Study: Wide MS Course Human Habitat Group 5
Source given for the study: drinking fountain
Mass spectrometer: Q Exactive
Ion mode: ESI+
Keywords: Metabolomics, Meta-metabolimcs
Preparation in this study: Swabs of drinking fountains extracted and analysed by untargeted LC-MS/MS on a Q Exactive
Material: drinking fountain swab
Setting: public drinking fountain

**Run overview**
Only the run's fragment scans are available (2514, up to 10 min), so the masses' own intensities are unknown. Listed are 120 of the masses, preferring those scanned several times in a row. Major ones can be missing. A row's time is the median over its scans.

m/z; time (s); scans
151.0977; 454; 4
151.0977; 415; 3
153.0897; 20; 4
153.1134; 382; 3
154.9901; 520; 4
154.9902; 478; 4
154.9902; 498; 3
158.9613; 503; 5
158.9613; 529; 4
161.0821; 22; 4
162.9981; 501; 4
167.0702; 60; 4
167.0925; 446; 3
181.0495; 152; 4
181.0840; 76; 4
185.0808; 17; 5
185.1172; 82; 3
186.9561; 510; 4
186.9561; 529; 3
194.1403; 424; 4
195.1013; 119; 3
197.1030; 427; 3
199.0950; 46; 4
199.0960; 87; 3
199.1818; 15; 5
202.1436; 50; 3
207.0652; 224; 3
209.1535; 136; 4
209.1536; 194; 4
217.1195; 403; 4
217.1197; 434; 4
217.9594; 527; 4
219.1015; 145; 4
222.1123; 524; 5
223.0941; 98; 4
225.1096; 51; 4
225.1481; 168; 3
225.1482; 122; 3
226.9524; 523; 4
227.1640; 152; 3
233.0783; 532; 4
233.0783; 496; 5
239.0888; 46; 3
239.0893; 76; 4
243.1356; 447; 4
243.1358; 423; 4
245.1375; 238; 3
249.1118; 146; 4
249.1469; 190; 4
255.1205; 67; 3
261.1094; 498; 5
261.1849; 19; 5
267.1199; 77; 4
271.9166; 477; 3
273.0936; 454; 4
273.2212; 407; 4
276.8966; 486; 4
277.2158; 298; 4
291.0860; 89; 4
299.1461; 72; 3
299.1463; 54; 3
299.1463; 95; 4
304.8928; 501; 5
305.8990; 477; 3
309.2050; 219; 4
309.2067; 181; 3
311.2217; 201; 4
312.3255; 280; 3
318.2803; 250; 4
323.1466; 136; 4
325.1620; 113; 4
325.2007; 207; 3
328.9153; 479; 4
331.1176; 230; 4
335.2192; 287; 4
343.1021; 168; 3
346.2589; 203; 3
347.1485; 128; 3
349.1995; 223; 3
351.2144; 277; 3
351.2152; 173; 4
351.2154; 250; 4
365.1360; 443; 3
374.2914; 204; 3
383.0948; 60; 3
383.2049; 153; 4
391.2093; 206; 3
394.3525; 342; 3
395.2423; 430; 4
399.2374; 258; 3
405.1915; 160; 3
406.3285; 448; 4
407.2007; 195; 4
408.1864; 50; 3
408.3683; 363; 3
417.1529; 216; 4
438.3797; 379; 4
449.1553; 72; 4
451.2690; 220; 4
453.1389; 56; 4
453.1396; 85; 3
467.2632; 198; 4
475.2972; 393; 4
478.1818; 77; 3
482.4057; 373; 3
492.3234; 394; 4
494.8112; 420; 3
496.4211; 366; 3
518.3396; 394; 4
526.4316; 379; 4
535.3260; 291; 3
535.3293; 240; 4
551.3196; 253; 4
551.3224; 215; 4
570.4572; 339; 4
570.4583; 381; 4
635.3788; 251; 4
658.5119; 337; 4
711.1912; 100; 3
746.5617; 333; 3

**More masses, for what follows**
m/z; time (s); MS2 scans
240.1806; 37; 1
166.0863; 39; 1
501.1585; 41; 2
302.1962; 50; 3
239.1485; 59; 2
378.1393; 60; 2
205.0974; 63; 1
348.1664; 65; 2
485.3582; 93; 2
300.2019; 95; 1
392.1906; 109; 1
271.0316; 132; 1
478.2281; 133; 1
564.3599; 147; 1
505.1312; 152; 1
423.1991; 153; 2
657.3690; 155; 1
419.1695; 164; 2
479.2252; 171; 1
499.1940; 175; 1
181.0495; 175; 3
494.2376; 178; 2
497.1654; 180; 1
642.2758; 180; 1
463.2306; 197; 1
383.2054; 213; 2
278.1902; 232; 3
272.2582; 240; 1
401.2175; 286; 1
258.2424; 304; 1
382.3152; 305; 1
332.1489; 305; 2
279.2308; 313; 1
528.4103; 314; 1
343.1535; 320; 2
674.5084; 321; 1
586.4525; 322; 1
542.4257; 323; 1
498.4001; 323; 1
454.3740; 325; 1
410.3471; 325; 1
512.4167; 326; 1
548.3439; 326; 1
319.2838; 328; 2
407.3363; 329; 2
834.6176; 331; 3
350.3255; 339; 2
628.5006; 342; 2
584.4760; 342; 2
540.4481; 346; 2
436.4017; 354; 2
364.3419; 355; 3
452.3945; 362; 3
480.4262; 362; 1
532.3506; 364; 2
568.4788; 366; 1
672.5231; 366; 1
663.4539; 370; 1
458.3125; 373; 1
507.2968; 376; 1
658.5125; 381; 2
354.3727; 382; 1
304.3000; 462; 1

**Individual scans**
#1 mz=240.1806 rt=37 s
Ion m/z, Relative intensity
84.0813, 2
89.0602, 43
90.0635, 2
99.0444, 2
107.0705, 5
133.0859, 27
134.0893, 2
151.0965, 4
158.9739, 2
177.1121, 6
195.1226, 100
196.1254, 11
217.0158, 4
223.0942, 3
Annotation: [M+NH4]+ of C10H22O5, probably 3,6,9,12-Tetraoxatetradecan-1-ol, CCOCCOCCOCCOCCO. Class: Organooxygen compounds.
Structure candidates for C10H22O5 [M+NH4]+, most likely first: 3,6,9,12-Tetraoxatetradecan-1-ol, CCOCCOCCOCCOCCO, p=0.72; not listed, p=0.28

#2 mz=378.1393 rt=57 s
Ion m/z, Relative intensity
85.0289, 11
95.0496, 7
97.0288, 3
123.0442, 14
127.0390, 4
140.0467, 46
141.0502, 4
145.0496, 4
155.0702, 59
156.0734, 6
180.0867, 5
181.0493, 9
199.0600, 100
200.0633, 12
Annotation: Glucosyringic acid, COc1cc(C(=O)O)cc(OC)c1OC1OC(CO)C(O)C(O)C1O or a close isomer (C15H20O10, [M+NH4]+).
Structure candidates for C15H20O10 [M+NH4]+, most likely first: Glucosyringic acid, COc1cc(C(=O)O)cc(OC)c1OC1OC(CO)C(O)C(O)C1O, p=0.40; Benzoic acid + 1O, 2MeO, O-Hex, COc1cc(C(=O)OC2OC(CO)C(O)C(O)C2O)cc(OC)c1O, p=0.12; not listed, p=0.48

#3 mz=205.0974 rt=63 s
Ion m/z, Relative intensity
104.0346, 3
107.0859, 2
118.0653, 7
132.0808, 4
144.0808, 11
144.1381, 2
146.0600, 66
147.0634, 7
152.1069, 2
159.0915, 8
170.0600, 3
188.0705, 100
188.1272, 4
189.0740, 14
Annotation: Putatively Tryptophan (C11H12N2O2, [M+H]+): NC(Cc1c[nH]c2ccccc12)C(=O)O The isomer O=C(O)CNCc1c[nH]c2ccccc12 fits about as well.

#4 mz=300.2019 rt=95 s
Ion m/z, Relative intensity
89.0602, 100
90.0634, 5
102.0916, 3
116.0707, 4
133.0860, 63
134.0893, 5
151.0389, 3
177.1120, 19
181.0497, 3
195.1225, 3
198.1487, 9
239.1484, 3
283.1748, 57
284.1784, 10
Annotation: Hexaethylene glycol, OCCOCCOCCOCCOCCOCCO; C12H26O7, [M+NH4]+. No standard was run.
Structure candidates for C12H26O7 [M+NH4]+, most likely first: Hexaethylene glycol, OCCOCCOCCOCCOCCOCCO, p=0.92; not listed, p=0.08

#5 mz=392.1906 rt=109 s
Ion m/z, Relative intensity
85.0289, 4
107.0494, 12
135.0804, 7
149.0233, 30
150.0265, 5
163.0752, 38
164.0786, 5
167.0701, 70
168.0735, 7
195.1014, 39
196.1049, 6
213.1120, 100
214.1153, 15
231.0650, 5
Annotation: [M+NH4]+ of C17H26O9; a weak lead is Dihydrosyringin, COc1cc(CCCO)cc(OC)c1OC1OC(CO)C(O)C(O)C1O or something close to it.

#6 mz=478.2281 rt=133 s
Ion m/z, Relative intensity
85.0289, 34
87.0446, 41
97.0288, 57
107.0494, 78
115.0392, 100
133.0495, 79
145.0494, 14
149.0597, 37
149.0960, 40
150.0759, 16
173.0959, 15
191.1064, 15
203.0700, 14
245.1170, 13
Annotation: Level 2: C21H32O11 | [M+NH4]+ | CC(CCc1ccc(O)cc1)OC1OC(COC2OCC(O)(CO)C2O)C(O)C(O)C1O No standard was run, so an isomer is possible.

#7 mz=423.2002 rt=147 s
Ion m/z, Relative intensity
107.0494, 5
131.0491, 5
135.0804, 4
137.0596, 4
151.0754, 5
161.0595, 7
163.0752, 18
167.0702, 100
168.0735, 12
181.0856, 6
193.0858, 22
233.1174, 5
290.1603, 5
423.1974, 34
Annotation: Tentatively 5,5'-Dimethoxysecoisolariciresinol, COc1cc(CC(CO)C(CO)Cc2cc(OC)c(O)c(OC)c2)cc(OC)c1O (C22H30O8, [M+H]+).
Structure candidates for C22H30O8 [M+H]+, most likely first: 5,5'-Dimethoxysecoisolariciresinol, COc1cc(CC(CO)C(CO)Cc2cc(OC)c(O)c(OC)c2)cc(OC)c1O, p=0.55; COc1cc(CC(O)C(O)CC(O)CCc2cc(OC)c(O)c(OC)c2)ccc1O, p=0.04; not listed, p=0.41

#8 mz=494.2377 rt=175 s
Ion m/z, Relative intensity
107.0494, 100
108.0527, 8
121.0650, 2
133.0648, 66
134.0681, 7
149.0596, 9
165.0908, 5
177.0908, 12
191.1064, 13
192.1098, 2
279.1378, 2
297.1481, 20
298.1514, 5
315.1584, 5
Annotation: [M+NH4]+ of 1,7-bis(4-hydroxyphenyl)-5-[(2R,3R,4S,5S,6R)-3,4,5-trihydroxy-6-(hydroxymethyl)oxan-2-yl]oxyheptan-3-one (C25H32O9); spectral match. O=C(CCc1ccc(O)cc1)CC(CCc1ccc(O)cc1)OC1OC(CO)C(O)C(O)C1O No standard was run, so an isomer is possible.

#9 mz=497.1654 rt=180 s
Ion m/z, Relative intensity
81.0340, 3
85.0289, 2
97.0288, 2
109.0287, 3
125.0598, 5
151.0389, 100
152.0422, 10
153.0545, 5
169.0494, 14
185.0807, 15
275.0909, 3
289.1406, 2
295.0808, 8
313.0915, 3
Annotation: [M+H]+ of C23H28O12; a weak lead is COc1cc(C(=O)OCC2OC(Oc3cc(OC)c(OC)c(OC)c3)C(O)C(O)C2O)ccc1O or something close to it.

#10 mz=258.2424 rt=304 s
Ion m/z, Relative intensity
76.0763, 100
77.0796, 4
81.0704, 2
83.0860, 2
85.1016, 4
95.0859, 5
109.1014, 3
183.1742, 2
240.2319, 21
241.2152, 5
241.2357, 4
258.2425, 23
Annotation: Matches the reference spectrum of Lauric isopropanolamide. Formula C15H31NO2, ion [M+H]+, structure CCCCCCCCCCCC(=O)NCC(C)O. The spectrum does not place double bonds or branches.

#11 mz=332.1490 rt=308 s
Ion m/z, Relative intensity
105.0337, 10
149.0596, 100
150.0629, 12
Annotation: [M+NH4]+ of C18H18O5, probably Diethylene glycol dibenzoate, O=C(OCCOCCOC(=O)c1ccccc1)c1ccccc1.
Structure candidates for C18H18O5 [M+NH4]+, most likely first: Diethylene glycol dibenzoate, O=C(OCCOCCOC(=O)c1ccccc1)c1ccccc1, p=0.86; not listed, p=0.14

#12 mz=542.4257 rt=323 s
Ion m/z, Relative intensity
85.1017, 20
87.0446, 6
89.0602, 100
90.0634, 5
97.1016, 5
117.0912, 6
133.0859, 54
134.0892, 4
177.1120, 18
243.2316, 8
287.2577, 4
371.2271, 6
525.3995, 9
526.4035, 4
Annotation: [M+NH4]+ of C27H56O9; a weak lead is CCCCCCCCCCCOCCOCCOCCOCCOCCOCCOCCOCCO or something close to it.

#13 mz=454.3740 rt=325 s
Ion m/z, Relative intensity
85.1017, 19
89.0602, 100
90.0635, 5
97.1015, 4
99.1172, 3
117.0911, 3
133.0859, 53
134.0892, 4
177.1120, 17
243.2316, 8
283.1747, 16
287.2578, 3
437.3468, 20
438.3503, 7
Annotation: [M+NH4]+ of C23H48O7; a weak lead is CCCCCCCCCCCOCCOCCOCCOCCOCCOCCO or something close to it.

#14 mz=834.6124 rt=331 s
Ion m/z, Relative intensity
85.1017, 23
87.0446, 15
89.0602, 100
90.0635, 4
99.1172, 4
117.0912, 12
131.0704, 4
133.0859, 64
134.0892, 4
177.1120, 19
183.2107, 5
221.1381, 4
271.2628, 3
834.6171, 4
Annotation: [M+NH4]+ of C41H84O15; a weak lead is CCCCCCCCCCCCCOCCOCCOCCOCCOCCOCCOCCOCCOCCOCCOCCOCCOCCOCCO or something close to it.
Structure candidates for C41H84O15 [M+NH4]+, most likely first: CCCCCCCCCCCCCOCCOCCOCCOCCOCCOCCOCCOCCOCCOCCOCCOCCOCCOCCO, p=0.37; CC(C)CCCCCCCCCCOCCOCCOCCOCCOCCOCCOCCOCCOCCOCCOCCOCCOCCOCCO, p=0.05; not listed, p=0.58

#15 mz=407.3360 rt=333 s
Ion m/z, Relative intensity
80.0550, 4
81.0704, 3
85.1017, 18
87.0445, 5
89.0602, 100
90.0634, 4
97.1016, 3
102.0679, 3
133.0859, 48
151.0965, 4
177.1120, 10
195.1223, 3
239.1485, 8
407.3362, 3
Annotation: [M+H]+ of C22H46O6. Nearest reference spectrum Laureth-5, CCCCCCCCCCCCOCCOCCOCCOCCOCCO; the fit is partial, so an isomer is as likely. The spectrum does not place double bonds or branches.

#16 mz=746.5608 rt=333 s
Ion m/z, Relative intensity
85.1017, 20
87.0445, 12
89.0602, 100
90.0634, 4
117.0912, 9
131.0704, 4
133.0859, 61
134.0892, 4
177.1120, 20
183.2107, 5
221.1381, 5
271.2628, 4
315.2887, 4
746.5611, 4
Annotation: [M+NH4]+ of C37H76O13; a weak lead is CCCCCCCCCCCCCOCCOCCOCCOCCOCCOCCOCCOCCOCCOCCOCCOCCO or something close to it.
Structure candidates for C37H76O13 [M+NH4]+, most likely first: CCCCCCCCCCCCCOCCOCCOCCOCCOCCOCCOCCOCCOCCOCCOCCOCCO, p=0.37; CC(C)CCCCCCCCCCOCCOCCOCCOCCOCCOCCOCCOCCOCCOCCOCCOCCO, p=0.04; not listed, p=0.59

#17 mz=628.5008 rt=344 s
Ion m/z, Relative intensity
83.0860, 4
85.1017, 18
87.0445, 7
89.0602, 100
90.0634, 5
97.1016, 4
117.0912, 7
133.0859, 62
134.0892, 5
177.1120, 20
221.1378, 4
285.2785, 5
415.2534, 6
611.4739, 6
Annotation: [M+NH4]+ of C32H66O10; a weak lead is CCCCCCCCCCCCCCOCCOCCOCCOCCOCCOCCOCCOCCOCCO or something close to it.

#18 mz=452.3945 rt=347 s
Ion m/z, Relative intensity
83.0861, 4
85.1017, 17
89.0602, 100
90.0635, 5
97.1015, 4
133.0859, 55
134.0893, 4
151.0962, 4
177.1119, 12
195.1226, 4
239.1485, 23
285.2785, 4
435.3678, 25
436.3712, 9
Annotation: [M+NH4]+ of C24H50O6; a weak lead is CCCCCCCCCCCCCCOCCOCCOCCOCCOCCO or something close to it.

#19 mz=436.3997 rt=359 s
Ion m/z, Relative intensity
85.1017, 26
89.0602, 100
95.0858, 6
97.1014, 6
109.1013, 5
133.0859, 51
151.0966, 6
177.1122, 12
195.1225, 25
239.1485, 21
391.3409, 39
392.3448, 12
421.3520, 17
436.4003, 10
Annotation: [M+NH4]+ of C24H50O5; a weak lead is 2-[2-[2-(2-hexadecoxyethoxy)ethoxy]ethoxy]ethanol, CCCCCCCCCCCCCCCCOCCOCCOCCOCCO or something close to it.

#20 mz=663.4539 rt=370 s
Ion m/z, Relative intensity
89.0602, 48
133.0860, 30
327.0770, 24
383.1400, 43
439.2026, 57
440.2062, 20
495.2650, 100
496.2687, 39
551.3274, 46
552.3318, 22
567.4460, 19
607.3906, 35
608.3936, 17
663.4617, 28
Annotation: Formula C42H63O4P, ion [M+H]+. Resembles Tris(2,4-di-tert-butylphenyl)phosphate (CC(C)(C)c1ccc(OP(=O)(Oc2ccc(C(C)(C)C)cc2C(C)(C)C)Oc2ccc(C(C)(C)C)cc2C(C)(C)C)c(C(C)(C)C)c1) but not peak for peak; possibly an isomer.

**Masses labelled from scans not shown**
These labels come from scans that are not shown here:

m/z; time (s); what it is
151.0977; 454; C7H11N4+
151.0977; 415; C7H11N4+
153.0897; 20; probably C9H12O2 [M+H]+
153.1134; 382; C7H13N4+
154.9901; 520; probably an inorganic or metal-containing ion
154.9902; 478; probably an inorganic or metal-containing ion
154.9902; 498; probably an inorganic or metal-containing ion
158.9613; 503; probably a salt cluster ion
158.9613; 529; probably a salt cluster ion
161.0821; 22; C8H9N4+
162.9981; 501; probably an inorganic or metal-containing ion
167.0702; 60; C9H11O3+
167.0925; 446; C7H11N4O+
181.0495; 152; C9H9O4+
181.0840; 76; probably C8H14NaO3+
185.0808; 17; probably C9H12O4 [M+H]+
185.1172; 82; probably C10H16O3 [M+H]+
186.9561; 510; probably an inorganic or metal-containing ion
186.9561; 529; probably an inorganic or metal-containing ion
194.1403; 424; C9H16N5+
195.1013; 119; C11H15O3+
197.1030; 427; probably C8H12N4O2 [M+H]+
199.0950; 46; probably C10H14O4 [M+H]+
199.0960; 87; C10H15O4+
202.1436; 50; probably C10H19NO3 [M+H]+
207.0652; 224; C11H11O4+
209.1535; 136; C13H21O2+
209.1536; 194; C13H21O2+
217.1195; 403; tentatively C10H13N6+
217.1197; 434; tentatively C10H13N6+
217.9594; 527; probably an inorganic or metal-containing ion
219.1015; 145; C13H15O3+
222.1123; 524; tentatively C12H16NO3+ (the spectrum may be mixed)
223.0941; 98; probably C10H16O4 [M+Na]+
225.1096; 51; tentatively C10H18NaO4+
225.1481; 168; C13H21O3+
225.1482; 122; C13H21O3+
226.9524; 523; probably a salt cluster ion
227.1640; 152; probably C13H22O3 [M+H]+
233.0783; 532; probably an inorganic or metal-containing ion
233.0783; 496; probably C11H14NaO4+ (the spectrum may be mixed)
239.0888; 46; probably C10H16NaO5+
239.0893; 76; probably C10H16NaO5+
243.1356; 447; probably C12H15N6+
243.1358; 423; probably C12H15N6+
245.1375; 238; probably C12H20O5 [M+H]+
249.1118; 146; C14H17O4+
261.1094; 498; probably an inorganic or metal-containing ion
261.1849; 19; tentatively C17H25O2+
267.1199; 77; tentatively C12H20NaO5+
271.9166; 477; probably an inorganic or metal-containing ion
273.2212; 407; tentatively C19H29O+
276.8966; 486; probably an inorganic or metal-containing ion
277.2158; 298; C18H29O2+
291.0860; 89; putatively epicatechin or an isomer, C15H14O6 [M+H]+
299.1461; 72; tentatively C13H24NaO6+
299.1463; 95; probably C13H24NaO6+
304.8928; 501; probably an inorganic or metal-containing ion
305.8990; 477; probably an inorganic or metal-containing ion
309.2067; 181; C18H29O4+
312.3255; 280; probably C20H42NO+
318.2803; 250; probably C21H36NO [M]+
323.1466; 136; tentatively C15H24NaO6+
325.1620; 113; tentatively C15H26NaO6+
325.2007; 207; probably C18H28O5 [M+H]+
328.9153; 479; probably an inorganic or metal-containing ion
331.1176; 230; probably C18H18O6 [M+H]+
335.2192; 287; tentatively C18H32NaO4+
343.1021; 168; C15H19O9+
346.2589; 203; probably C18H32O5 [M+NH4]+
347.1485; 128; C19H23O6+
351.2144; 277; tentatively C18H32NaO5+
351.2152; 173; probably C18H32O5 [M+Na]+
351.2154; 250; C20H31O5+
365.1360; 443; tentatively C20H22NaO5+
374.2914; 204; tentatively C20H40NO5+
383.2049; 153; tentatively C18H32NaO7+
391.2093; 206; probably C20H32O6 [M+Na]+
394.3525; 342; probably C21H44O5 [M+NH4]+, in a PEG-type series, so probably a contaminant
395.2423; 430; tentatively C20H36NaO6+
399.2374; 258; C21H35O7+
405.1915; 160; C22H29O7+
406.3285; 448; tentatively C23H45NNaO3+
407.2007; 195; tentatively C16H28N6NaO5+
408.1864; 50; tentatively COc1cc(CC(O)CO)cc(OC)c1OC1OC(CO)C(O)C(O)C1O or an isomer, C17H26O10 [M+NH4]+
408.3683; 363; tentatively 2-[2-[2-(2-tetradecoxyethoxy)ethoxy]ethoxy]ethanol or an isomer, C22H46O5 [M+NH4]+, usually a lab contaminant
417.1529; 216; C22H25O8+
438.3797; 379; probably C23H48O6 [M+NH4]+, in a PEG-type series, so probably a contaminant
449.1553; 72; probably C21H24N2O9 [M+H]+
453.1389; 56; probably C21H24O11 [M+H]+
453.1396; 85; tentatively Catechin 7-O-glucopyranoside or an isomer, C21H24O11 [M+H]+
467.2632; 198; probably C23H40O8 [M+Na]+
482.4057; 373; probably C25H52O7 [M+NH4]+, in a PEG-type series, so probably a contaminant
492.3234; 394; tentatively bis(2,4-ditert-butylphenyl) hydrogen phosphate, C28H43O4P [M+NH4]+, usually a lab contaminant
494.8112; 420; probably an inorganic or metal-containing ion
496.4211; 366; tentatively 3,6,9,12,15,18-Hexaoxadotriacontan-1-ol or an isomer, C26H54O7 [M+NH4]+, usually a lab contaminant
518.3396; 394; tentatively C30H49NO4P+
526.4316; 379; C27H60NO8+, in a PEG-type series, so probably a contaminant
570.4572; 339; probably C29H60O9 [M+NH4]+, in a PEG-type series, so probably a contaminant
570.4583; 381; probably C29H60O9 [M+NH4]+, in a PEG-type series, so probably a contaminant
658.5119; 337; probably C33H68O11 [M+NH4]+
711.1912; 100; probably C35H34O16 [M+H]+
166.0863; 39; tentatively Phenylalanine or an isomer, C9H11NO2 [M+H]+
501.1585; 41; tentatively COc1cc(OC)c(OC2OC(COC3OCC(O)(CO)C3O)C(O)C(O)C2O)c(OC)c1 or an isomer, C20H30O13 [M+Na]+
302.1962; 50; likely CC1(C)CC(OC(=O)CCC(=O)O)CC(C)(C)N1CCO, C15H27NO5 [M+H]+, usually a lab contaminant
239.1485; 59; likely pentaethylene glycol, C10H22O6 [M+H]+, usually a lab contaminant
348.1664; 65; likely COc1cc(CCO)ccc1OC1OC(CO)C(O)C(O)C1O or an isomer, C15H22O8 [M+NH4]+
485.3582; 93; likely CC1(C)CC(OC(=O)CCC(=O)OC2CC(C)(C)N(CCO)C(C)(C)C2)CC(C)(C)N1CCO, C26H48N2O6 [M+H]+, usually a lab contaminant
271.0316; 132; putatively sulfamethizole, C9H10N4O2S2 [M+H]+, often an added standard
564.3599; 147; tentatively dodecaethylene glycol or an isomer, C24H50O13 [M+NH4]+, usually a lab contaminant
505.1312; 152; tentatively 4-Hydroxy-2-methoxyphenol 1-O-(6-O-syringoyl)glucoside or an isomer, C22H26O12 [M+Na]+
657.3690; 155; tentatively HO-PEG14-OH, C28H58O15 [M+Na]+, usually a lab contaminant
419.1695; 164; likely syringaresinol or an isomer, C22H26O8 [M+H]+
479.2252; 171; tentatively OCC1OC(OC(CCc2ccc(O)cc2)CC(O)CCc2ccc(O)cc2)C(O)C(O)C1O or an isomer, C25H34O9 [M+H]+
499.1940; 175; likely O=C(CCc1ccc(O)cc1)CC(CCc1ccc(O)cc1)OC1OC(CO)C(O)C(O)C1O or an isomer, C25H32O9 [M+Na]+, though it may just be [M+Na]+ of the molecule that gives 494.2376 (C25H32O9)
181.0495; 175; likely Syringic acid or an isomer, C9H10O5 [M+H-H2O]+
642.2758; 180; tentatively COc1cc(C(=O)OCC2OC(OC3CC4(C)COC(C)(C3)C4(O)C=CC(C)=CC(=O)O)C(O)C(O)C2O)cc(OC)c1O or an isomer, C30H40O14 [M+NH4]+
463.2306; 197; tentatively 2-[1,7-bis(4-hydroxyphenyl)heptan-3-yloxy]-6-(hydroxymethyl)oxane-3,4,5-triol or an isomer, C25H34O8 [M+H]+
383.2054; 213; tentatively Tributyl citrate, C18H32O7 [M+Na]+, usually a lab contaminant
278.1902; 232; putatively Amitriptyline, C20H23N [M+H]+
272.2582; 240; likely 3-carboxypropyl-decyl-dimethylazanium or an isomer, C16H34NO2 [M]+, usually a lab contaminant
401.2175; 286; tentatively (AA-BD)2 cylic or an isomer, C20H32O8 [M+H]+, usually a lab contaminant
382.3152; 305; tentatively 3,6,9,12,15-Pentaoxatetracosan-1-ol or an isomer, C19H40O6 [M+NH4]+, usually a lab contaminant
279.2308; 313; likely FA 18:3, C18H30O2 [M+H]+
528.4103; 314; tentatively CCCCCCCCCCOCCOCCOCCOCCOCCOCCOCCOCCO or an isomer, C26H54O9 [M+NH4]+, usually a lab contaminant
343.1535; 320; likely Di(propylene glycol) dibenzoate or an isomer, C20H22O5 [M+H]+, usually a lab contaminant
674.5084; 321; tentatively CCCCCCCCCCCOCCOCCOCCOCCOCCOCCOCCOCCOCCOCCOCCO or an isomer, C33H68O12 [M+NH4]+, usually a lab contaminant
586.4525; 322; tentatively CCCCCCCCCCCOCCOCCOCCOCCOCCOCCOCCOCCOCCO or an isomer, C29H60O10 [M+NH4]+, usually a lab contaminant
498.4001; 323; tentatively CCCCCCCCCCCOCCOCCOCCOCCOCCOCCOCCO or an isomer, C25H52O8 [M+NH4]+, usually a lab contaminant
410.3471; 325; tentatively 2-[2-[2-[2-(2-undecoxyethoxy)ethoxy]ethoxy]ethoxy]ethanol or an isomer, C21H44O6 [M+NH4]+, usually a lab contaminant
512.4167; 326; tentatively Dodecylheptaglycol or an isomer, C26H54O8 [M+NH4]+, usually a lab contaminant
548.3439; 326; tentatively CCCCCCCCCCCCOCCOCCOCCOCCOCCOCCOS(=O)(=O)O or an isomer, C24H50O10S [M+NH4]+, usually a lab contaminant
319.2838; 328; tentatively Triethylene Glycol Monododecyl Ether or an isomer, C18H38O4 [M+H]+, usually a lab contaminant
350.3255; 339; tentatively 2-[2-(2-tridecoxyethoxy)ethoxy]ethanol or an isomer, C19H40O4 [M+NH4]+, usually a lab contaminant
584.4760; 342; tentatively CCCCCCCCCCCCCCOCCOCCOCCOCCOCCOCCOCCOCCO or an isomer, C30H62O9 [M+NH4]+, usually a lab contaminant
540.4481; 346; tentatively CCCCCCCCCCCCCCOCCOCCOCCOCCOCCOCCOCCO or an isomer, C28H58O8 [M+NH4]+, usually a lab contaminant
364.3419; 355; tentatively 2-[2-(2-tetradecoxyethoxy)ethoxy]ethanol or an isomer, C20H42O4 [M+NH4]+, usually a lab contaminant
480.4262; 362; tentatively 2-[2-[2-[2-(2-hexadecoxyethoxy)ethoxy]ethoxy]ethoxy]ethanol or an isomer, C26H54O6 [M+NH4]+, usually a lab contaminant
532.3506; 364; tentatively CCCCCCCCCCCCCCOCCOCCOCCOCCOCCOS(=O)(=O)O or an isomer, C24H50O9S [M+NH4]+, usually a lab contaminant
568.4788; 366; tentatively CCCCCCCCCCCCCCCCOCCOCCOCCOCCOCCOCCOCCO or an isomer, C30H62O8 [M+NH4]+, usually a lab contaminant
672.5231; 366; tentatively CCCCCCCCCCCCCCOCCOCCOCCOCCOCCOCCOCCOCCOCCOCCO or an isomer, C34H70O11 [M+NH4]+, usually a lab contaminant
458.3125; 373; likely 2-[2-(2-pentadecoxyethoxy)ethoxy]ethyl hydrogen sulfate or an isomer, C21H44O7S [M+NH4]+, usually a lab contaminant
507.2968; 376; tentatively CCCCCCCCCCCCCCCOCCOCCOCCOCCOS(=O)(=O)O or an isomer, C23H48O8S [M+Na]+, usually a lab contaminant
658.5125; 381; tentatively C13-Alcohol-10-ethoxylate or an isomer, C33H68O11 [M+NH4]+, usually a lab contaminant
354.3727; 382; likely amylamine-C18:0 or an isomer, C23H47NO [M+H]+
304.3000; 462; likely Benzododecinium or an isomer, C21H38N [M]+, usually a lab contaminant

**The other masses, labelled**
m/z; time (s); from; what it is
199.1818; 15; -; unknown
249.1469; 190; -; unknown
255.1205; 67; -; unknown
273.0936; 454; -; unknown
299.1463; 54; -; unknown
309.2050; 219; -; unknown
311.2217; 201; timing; probably [M+H-H2O]+ of the molecule that gives 346.2589 (C18H32O5)
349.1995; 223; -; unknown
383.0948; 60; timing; probably [M+Na]+ of the molecule that gives 378.1393 (Glucosyringic acid or an isomer)
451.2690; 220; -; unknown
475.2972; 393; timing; probably [M+H]+ of the molecule that gives 492.3234 (C28H43O4P), usually a lab contaminant
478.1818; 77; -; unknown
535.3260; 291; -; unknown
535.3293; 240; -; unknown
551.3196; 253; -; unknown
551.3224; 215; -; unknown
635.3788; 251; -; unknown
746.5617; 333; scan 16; tentatively CCCCCCCCCCCCCOCCOCCOCCOCCOCCOCCOCCOCCOCCOCCOCCOCCO or an isomer, C37H76O13 [M+NH4]+, usually a lab contaminant
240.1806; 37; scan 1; likely 3,6,9,12-Tetraoxatetradecan-1-ol, C10H22O5 [M+NH4]+, usually a lab contaminant
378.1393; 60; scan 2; Glucosyringic acid or an isomer, C15H20O10 [M+NH4]+
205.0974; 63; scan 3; putatively Tryptophan or an isomer, C11H12N2O2 [M+H]+
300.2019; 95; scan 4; Hexaethylene glycol, C12H26O7 [M+NH4]+, usually a lab contaminant
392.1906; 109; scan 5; tentatively Dihydrosyringin or an isomer, C17H26O9 [M+NH4]+
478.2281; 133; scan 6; putatively CC(CCc1ccc(O)cc1)OC1OC(COC2OCC(O)(CO)C2O)C(O)C(O)C1O or an isomer, C21H32O11 [M+NH4]+
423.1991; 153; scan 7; tentatively 5,5'-Dimethoxysecoisolariciresinol, C22H30O8 [M+H]+
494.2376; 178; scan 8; putatively 1,7-bis(4-hydroxyphenyl)-5-[(2R,3R,4S,5S,6R)-3,4,5-trihydroxy-6-(hydroxymethyl)oxan-2-yl]oxyheptan-3-one or an isomer, C25H32O9 [M+NH4]+
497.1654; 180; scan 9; tentatively COc1cc(C(=O)OCC2OC(Oc3cc(OC)c(OC)c(OC)c3)C(O)C(O)C2O)ccc1O or an isomer, C23H28O12 [M+H]+
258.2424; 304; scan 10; putatively Lauric isopropanolamide or an isomer, C15H31NO2 [M+H]+
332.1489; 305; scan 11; likely Diethylene glycol dibenzoate, C18H18O5 [M+NH4]+, usually a lab contaminant
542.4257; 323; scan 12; tentatively CCCCCCCCCCCOCCOCCOCCOCCOCCOCCOCCOCCO or an isomer, C27H56O9 [M+NH4]+, usually a lab contaminant
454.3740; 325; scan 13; tentatively CCCCCCCCCCCOCCOCCOCCOCCOCCOCCO or an isomer, C23H48O7 [M+NH4]+, usually a lab contaminant
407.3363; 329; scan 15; tentatively Laureth-5 or an isomer, C22H46O6 [M+H]+, usually a lab contaminant
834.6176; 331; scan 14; tentatively CCCCCCCCCCCCCOCCOCCOCCOCCOCCOCCOCCOCCOCCOCCOCCOCCOCCOCCO or an isomer, C41H84O15 [M+NH4]+, usually a lab contaminant
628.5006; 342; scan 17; tentatively CCCCCCCCCCCCCCOCCOCCOCCOCCOCCOCCOCCOCCOCCO or an isomer, C32H66O10 [M+NH4]+, usually a lab contaminant
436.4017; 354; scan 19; tentatively 2-[2-[2-(2-hexadecoxyethoxy)ethoxy]ethoxy]ethanol or an isomer, C24H50O5 [M+NH4]+, usually a lab contaminant
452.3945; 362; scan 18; tentatively CCCCCCCCCCCCCCOCCOCCOCCOCCOCCO or an isomer, C24H50O6 [M+NH4]+, usually a lab contaminant
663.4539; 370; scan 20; tentatively Tris(2,4-di-tert-butylphenyl)phosphate or an isomer, C42H63O4P [M+H]+, usually a lab contaminant

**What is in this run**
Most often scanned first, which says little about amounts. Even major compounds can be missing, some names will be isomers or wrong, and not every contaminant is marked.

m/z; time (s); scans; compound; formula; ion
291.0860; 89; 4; putatively epicatechin or an isomer; C15H14O6; [M+H]+
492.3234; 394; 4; tentatively bis(2,4-ditert-butylphenyl) hydrogen phosphate, usually a lab contaminant; C28H43O4P; [M+NH4]+
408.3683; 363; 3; tentatively 2-[2-[2-(2-tetradecoxyethoxy)ethoxy]ethoxy]ethanol or an isomer, usually a lab contaminant; C22H46O5; [M+NH4]+
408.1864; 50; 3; tentatively COc1cc(CC(O)CO)cc(OC)c1OC1OC(CO)C(O)C(O)C1O or an isomer; C17H26O10; [M+NH4]+
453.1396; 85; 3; tentatively Catechin 7-O-glucopyranoside or an isomer; C21H24O11; [M+H]+
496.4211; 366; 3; tentatively 3,6,9,12,15,18-Hexaoxadotriacontan-1-ol or an isomer, usually a lab contaminant; C26H54O7; [M+NH4]+
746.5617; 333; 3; tentatively CCCCCCCCCCCCCOCCOCCOCCOCCOCCOCCOCCOCCOCCOCCOCCOCCO or an isomer, usually a lab contaminant; C37H76O13; [M+NH4]+
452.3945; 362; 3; tentatively CCCCCCCCCCCCCCOCCOCCOCCOCCOCCO or an isomer, usually a lab contaminant; C24H50O6; [M+NH4]+
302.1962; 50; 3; likely CC1(C)CC(OC(=O)CCC(=O)O)CC(C)(C)N1CCO, usually a lab contaminant; C15H27NO5; [M+H]+
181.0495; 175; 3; likely Syringic acid or an isomer; C9H10O5; [M+H-H2O]+
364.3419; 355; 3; tentatively 2-[2-(2-tetradecoxyethoxy)ethoxy]ethanol or an isomer, usually a lab contaminant; C20H42O4; [M+NH4]+
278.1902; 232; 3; putatively Amitriptyline; C20H23N; [M+H]+
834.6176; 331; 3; tentatively CCCCCCCCCCCCCOCCOCCOCCOCCOCCOCCOCCOCCOCCOCCOCCOCCOCCOCCO or an isomer, usually a lab contaminant; C41H84O15; [M+NH4]+
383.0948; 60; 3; Glucosyringic acid or an isomer; C15H20O10; probably [M+Na]+
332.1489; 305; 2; likely Diethylene glycol dibenzoate, usually a lab contaminant; C18H18O5; [M+NH4]+
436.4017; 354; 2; tentatively 2-[2-[2-(2-hexadecoxyethoxy)ethoxy]ethoxy]ethanol or an isomer, usually a lab contaminant; C24H50O5; [M+NH4]+
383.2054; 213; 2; tentatively Tributyl citrate, usually a lab contaminant; C18H32O7; [M+Na]+
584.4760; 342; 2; tentatively CCCCCCCCCCCCCCOCCOCCOCCOCCOCCOCCOCCOCCO or an isomer, usually a lab contaminant; C30H62O9; [M+NH4]+
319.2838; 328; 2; tentatively Triethylene Glycol Monododecyl Ether or an isomer, usually a lab contaminant; C18H38O4; [M+H]+
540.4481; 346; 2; tentatively CCCCCCCCCCCCCCOCCOCCOCCOCCOCCOCCOCCO or an isomer, usually a lab contaminant; C28H58O8; [M+NH4]+
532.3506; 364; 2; tentatively CCCCCCCCCCCCCCOCCOCCOCCOCCOCCOS(=O)(=O)O or an isomer, usually a lab contaminant; C24H50O9S; [M+NH4]+
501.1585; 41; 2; tentatively COc1cc(OC)c(OC2OC(COC3OCC(O)(CO)C3O)C(O)C(O)C2O)c(OC)c1 or an isomer; C20H30O13; [M+Na]+
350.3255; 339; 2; tentatively 2-[2-(2-tridecoxyethoxy)ethoxy]ethanol or an isomer, usually a lab contaminant; C19H40O4; [M+NH4]+
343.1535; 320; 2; likely Di(propylene glycol) dibenzoate or an isomer, usually a lab contaminant; C20H22O5; [M+H]+
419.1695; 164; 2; likely syringaresinol or an isomer; C22H26O8; [M+H]+
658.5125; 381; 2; tentatively C13-Alcohol-10-ethoxylate or an isomer, usually a lab contaminant; C33H68O11; [M+NH4]+
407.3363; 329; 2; tentatively Laureth-5 or an isomer, usually a lab contaminant; C22H46O6; [M+H]+
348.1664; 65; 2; likely COc1cc(CCO)ccc1OC1OC(CO)C(O)C(O)C1O or an isomer; C15H22O8; [M+NH4]+
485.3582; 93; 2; likely CC1(C)CC(OC(=O)CCC(=O)OC2CC(C)(C)N(CCO)C(C)(C)C2)CC(C)(C)N1CCO, usually a lab contaminant; C26H48N2O6; [M+H]+
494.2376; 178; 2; putatively 1,7-bis(4-hydroxyphenyl)-5-[(2R,3R,4S,5S,6R)-3,4,5-trihydroxy-6-(hydroxymethyl)oxan-2-yl]oxyheptan-3-one or an isomer; C25H32O9; [M+NH4]+
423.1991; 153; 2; tentatively 5,5'-Dimethoxysecoisolariciresinol; C22H30O8; [M+H]+
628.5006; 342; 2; tentatively CCCCCCCCCCCCCCOCCOCCOCCOCCOCCOCCOCCOCCOCCO or an isomer, usually a lab contaminant; C32H66O10; [M+NH4]+
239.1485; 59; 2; likely pentaethylene glycol, usually a lab contaminant; C10H22O6; [M+H]+
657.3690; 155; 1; tentatively HO-PEG14-OH, usually a lab contaminant; C28H58O15; [M+Na]+
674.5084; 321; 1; tentatively CCCCCCCCCCCOCCOCCOCCOCCOCCOCCOCCOCCOCCOCCOCCO or an isomer, usually a lab contaminant; C33H68O12; [M+NH4]+
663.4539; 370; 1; tentatively Tris(2,4-di-tert-butylphenyl)phosphate or an isomer, usually a lab contaminant; C42H63O4P; [M+H]+
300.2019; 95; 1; Hexaethylene glycol, usually a lab contaminant; C12H26O7; [M+NH4]+
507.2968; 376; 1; tentatively CCCCCCCCCCCCCCCOCCOCCOCCOCCOS(=O)(=O)O or an isomer, usually a lab contaminant; C23H48O8S; [M+Na]+
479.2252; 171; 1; tentatively OCC1OC(OC(CCc2ccc(O)cc2)CC(O)CCc2ccc(O)cc2)C(O)C(O)C1O or an isomer; C25H34O9; [M+H]+
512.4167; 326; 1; tentatively Dodecylheptaglycol or an isomer, usually a lab contaminant; C26H54O8; [M+NH4]+
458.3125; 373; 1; likely 2-[2-(2-pentadecoxyethoxy)ethoxy]ethyl hydrogen sulfate or an isomer, usually a lab contaminant; C21H44O7S; [M+NH4]+
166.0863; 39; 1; tentatively Phenylalanine or an isomer; C9H11NO2; [M+H]+
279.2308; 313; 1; likely FA 18:3; C18H30O2; [M+H]+
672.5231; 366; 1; tentatively CCCCCCCCCCCCCCOCCOCCOCCOCCOCCOCCOCCOCCOCCOCCO or an isomer, usually a lab contaminant; C34H70O11; [M+NH4]+
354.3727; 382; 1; likely amylamine-C18:0 or an isomer; C23H47NO; [M+H]+
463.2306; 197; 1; tentatively 2-[1,7-bis(4-hydroxyphenyl)heptan-3-yloxy]-6-(hydroxymethyl)oxane-3,4,5-triol or an isomer; C25H34O8; [M+H]+
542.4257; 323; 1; tentatively CCCCCCCCCCCOCCOCCOCCOCCOCCOCCOCCOCCO or an isomer, usually a lab contaminant; C27H56O9; [M+NH4]+
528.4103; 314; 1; tentatively CCCCCCCCCCOCCOCCOCCOCCOCCOCCOCCOCCO or an isomer, usually a lab contaminant; C26H54O9; [M+NH4]+
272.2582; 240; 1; likely 3-carboxypropyl-decyl-dimethylazanium or an isomer, usually a lab contaminant; C16H34NO2; [M]+
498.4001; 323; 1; tentatively CCCCCCCCCCCOCCOCCOCCOCCOCCOCCOCCO or an isomer, usually a lab contaminant; C25H52O8; [M+NH4]+
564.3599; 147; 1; tentatively dodecaethylene glycol or an isomer, usually a lab contaminant; C24H50O13; [M+NH4]+
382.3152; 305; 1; tentatively 3,6,9,12,15-Pentaoxatetracosan-1-ol or an isomer, usually a lab contaminant; C19H40O6; [M+NH4]+
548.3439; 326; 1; tentatively CCCCCCCCCCCCOCCOCCOCCOCCOCCOCCOS(=O)(=O)O or an isomer, usually a lab contaminant; C24H50O10S; [M+NH4]+
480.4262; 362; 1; tentatively 2-[2-[2-[2-(2-hexadecoxyethoxy)ethoxy]ethoxy]ethoxy]ethanol or an isomer, usually a lab contaminant; C26H54O6; [M+NH4]+
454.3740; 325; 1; tentatively CCCCCCCCCCCOCCOCCOCCOCCOCCOCCO or an isomer, usually a lab contaminant; C23H48O7; [M+NH4]+
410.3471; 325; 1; tentatively 2-[2-[2-[2-(2-undecoxyethoxy)ethoxy]ethoxy]ethoxy]ethanol or an isomer, usually a lab contaminant; C21H44O6; [M+NH4]+
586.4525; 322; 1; tentatively CCCCCCCCCCCOCCOCCOCCOCCOCCOCCOCCOCCOCCO or an isomer, usually a lab contaminant; C29H60O10; [M+NH4]+
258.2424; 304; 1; putatively Lauric isopropanolamide or an isomer; C15H31NO2; [M+H]+
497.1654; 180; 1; tentatively COc1cc(C(=O)OCC2OC(Oc3cc(OC)c(OC)c(OC)c3)C(O)C(O)C2O)ccc1O or an isomer; C23H28O12; [M+H]+
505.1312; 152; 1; tentatively 4-Hydroxy-2-methoxyphenol 1-O-(6-O-syringoyl)glucoside or an isomer; C22H26O12; [M+Na]+
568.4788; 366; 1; tentatively CCCCCCCCCCCCCCCCOCCOCCOCCOCCOCCOCCOCCO or an isomer, usually a lab contaminant; C30H62O8; [M+NH4]+
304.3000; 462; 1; likely Benzododecinium or an isomer, usually a lab contaminant; C21H38N; [M]+
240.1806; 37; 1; likely 3,6,9,12-Tetraoxatetradecan-1-ol, usually a lab contaminant; C10H22O5; [M+NH4]+
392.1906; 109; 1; tentatively Dihydrosyringin or an isomer; C17H26O9; [M+NH4]+
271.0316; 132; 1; putatively sulfamethizole, often an added standard; C9H10N4O2S2; [M+H]+
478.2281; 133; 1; putatively CC(CCc1ccc(O)cc1)OC1OC(COC2OCC(O)(CO)C2O)C(O)C(O)C1O or an isomer; C21H32O11; [M+NH4]+
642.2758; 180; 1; tentatively COc1cc(C(=O)OCC2OC(OC3CC4(C)COC(C)(C3)C4(O)C=CC(C)=CC(=O)O)C(O)C(O)C2O)cc(OC)c1O or an isomer; C30H40O14; [M+NH4]+
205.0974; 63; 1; putatively Tryptophan or an isomer; C11H12N2O2; [M+H]+
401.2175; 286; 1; tentatively (AA-BD)2 cylic or an isomer, usually a lab contaminant; C20H32O8; [M+H]+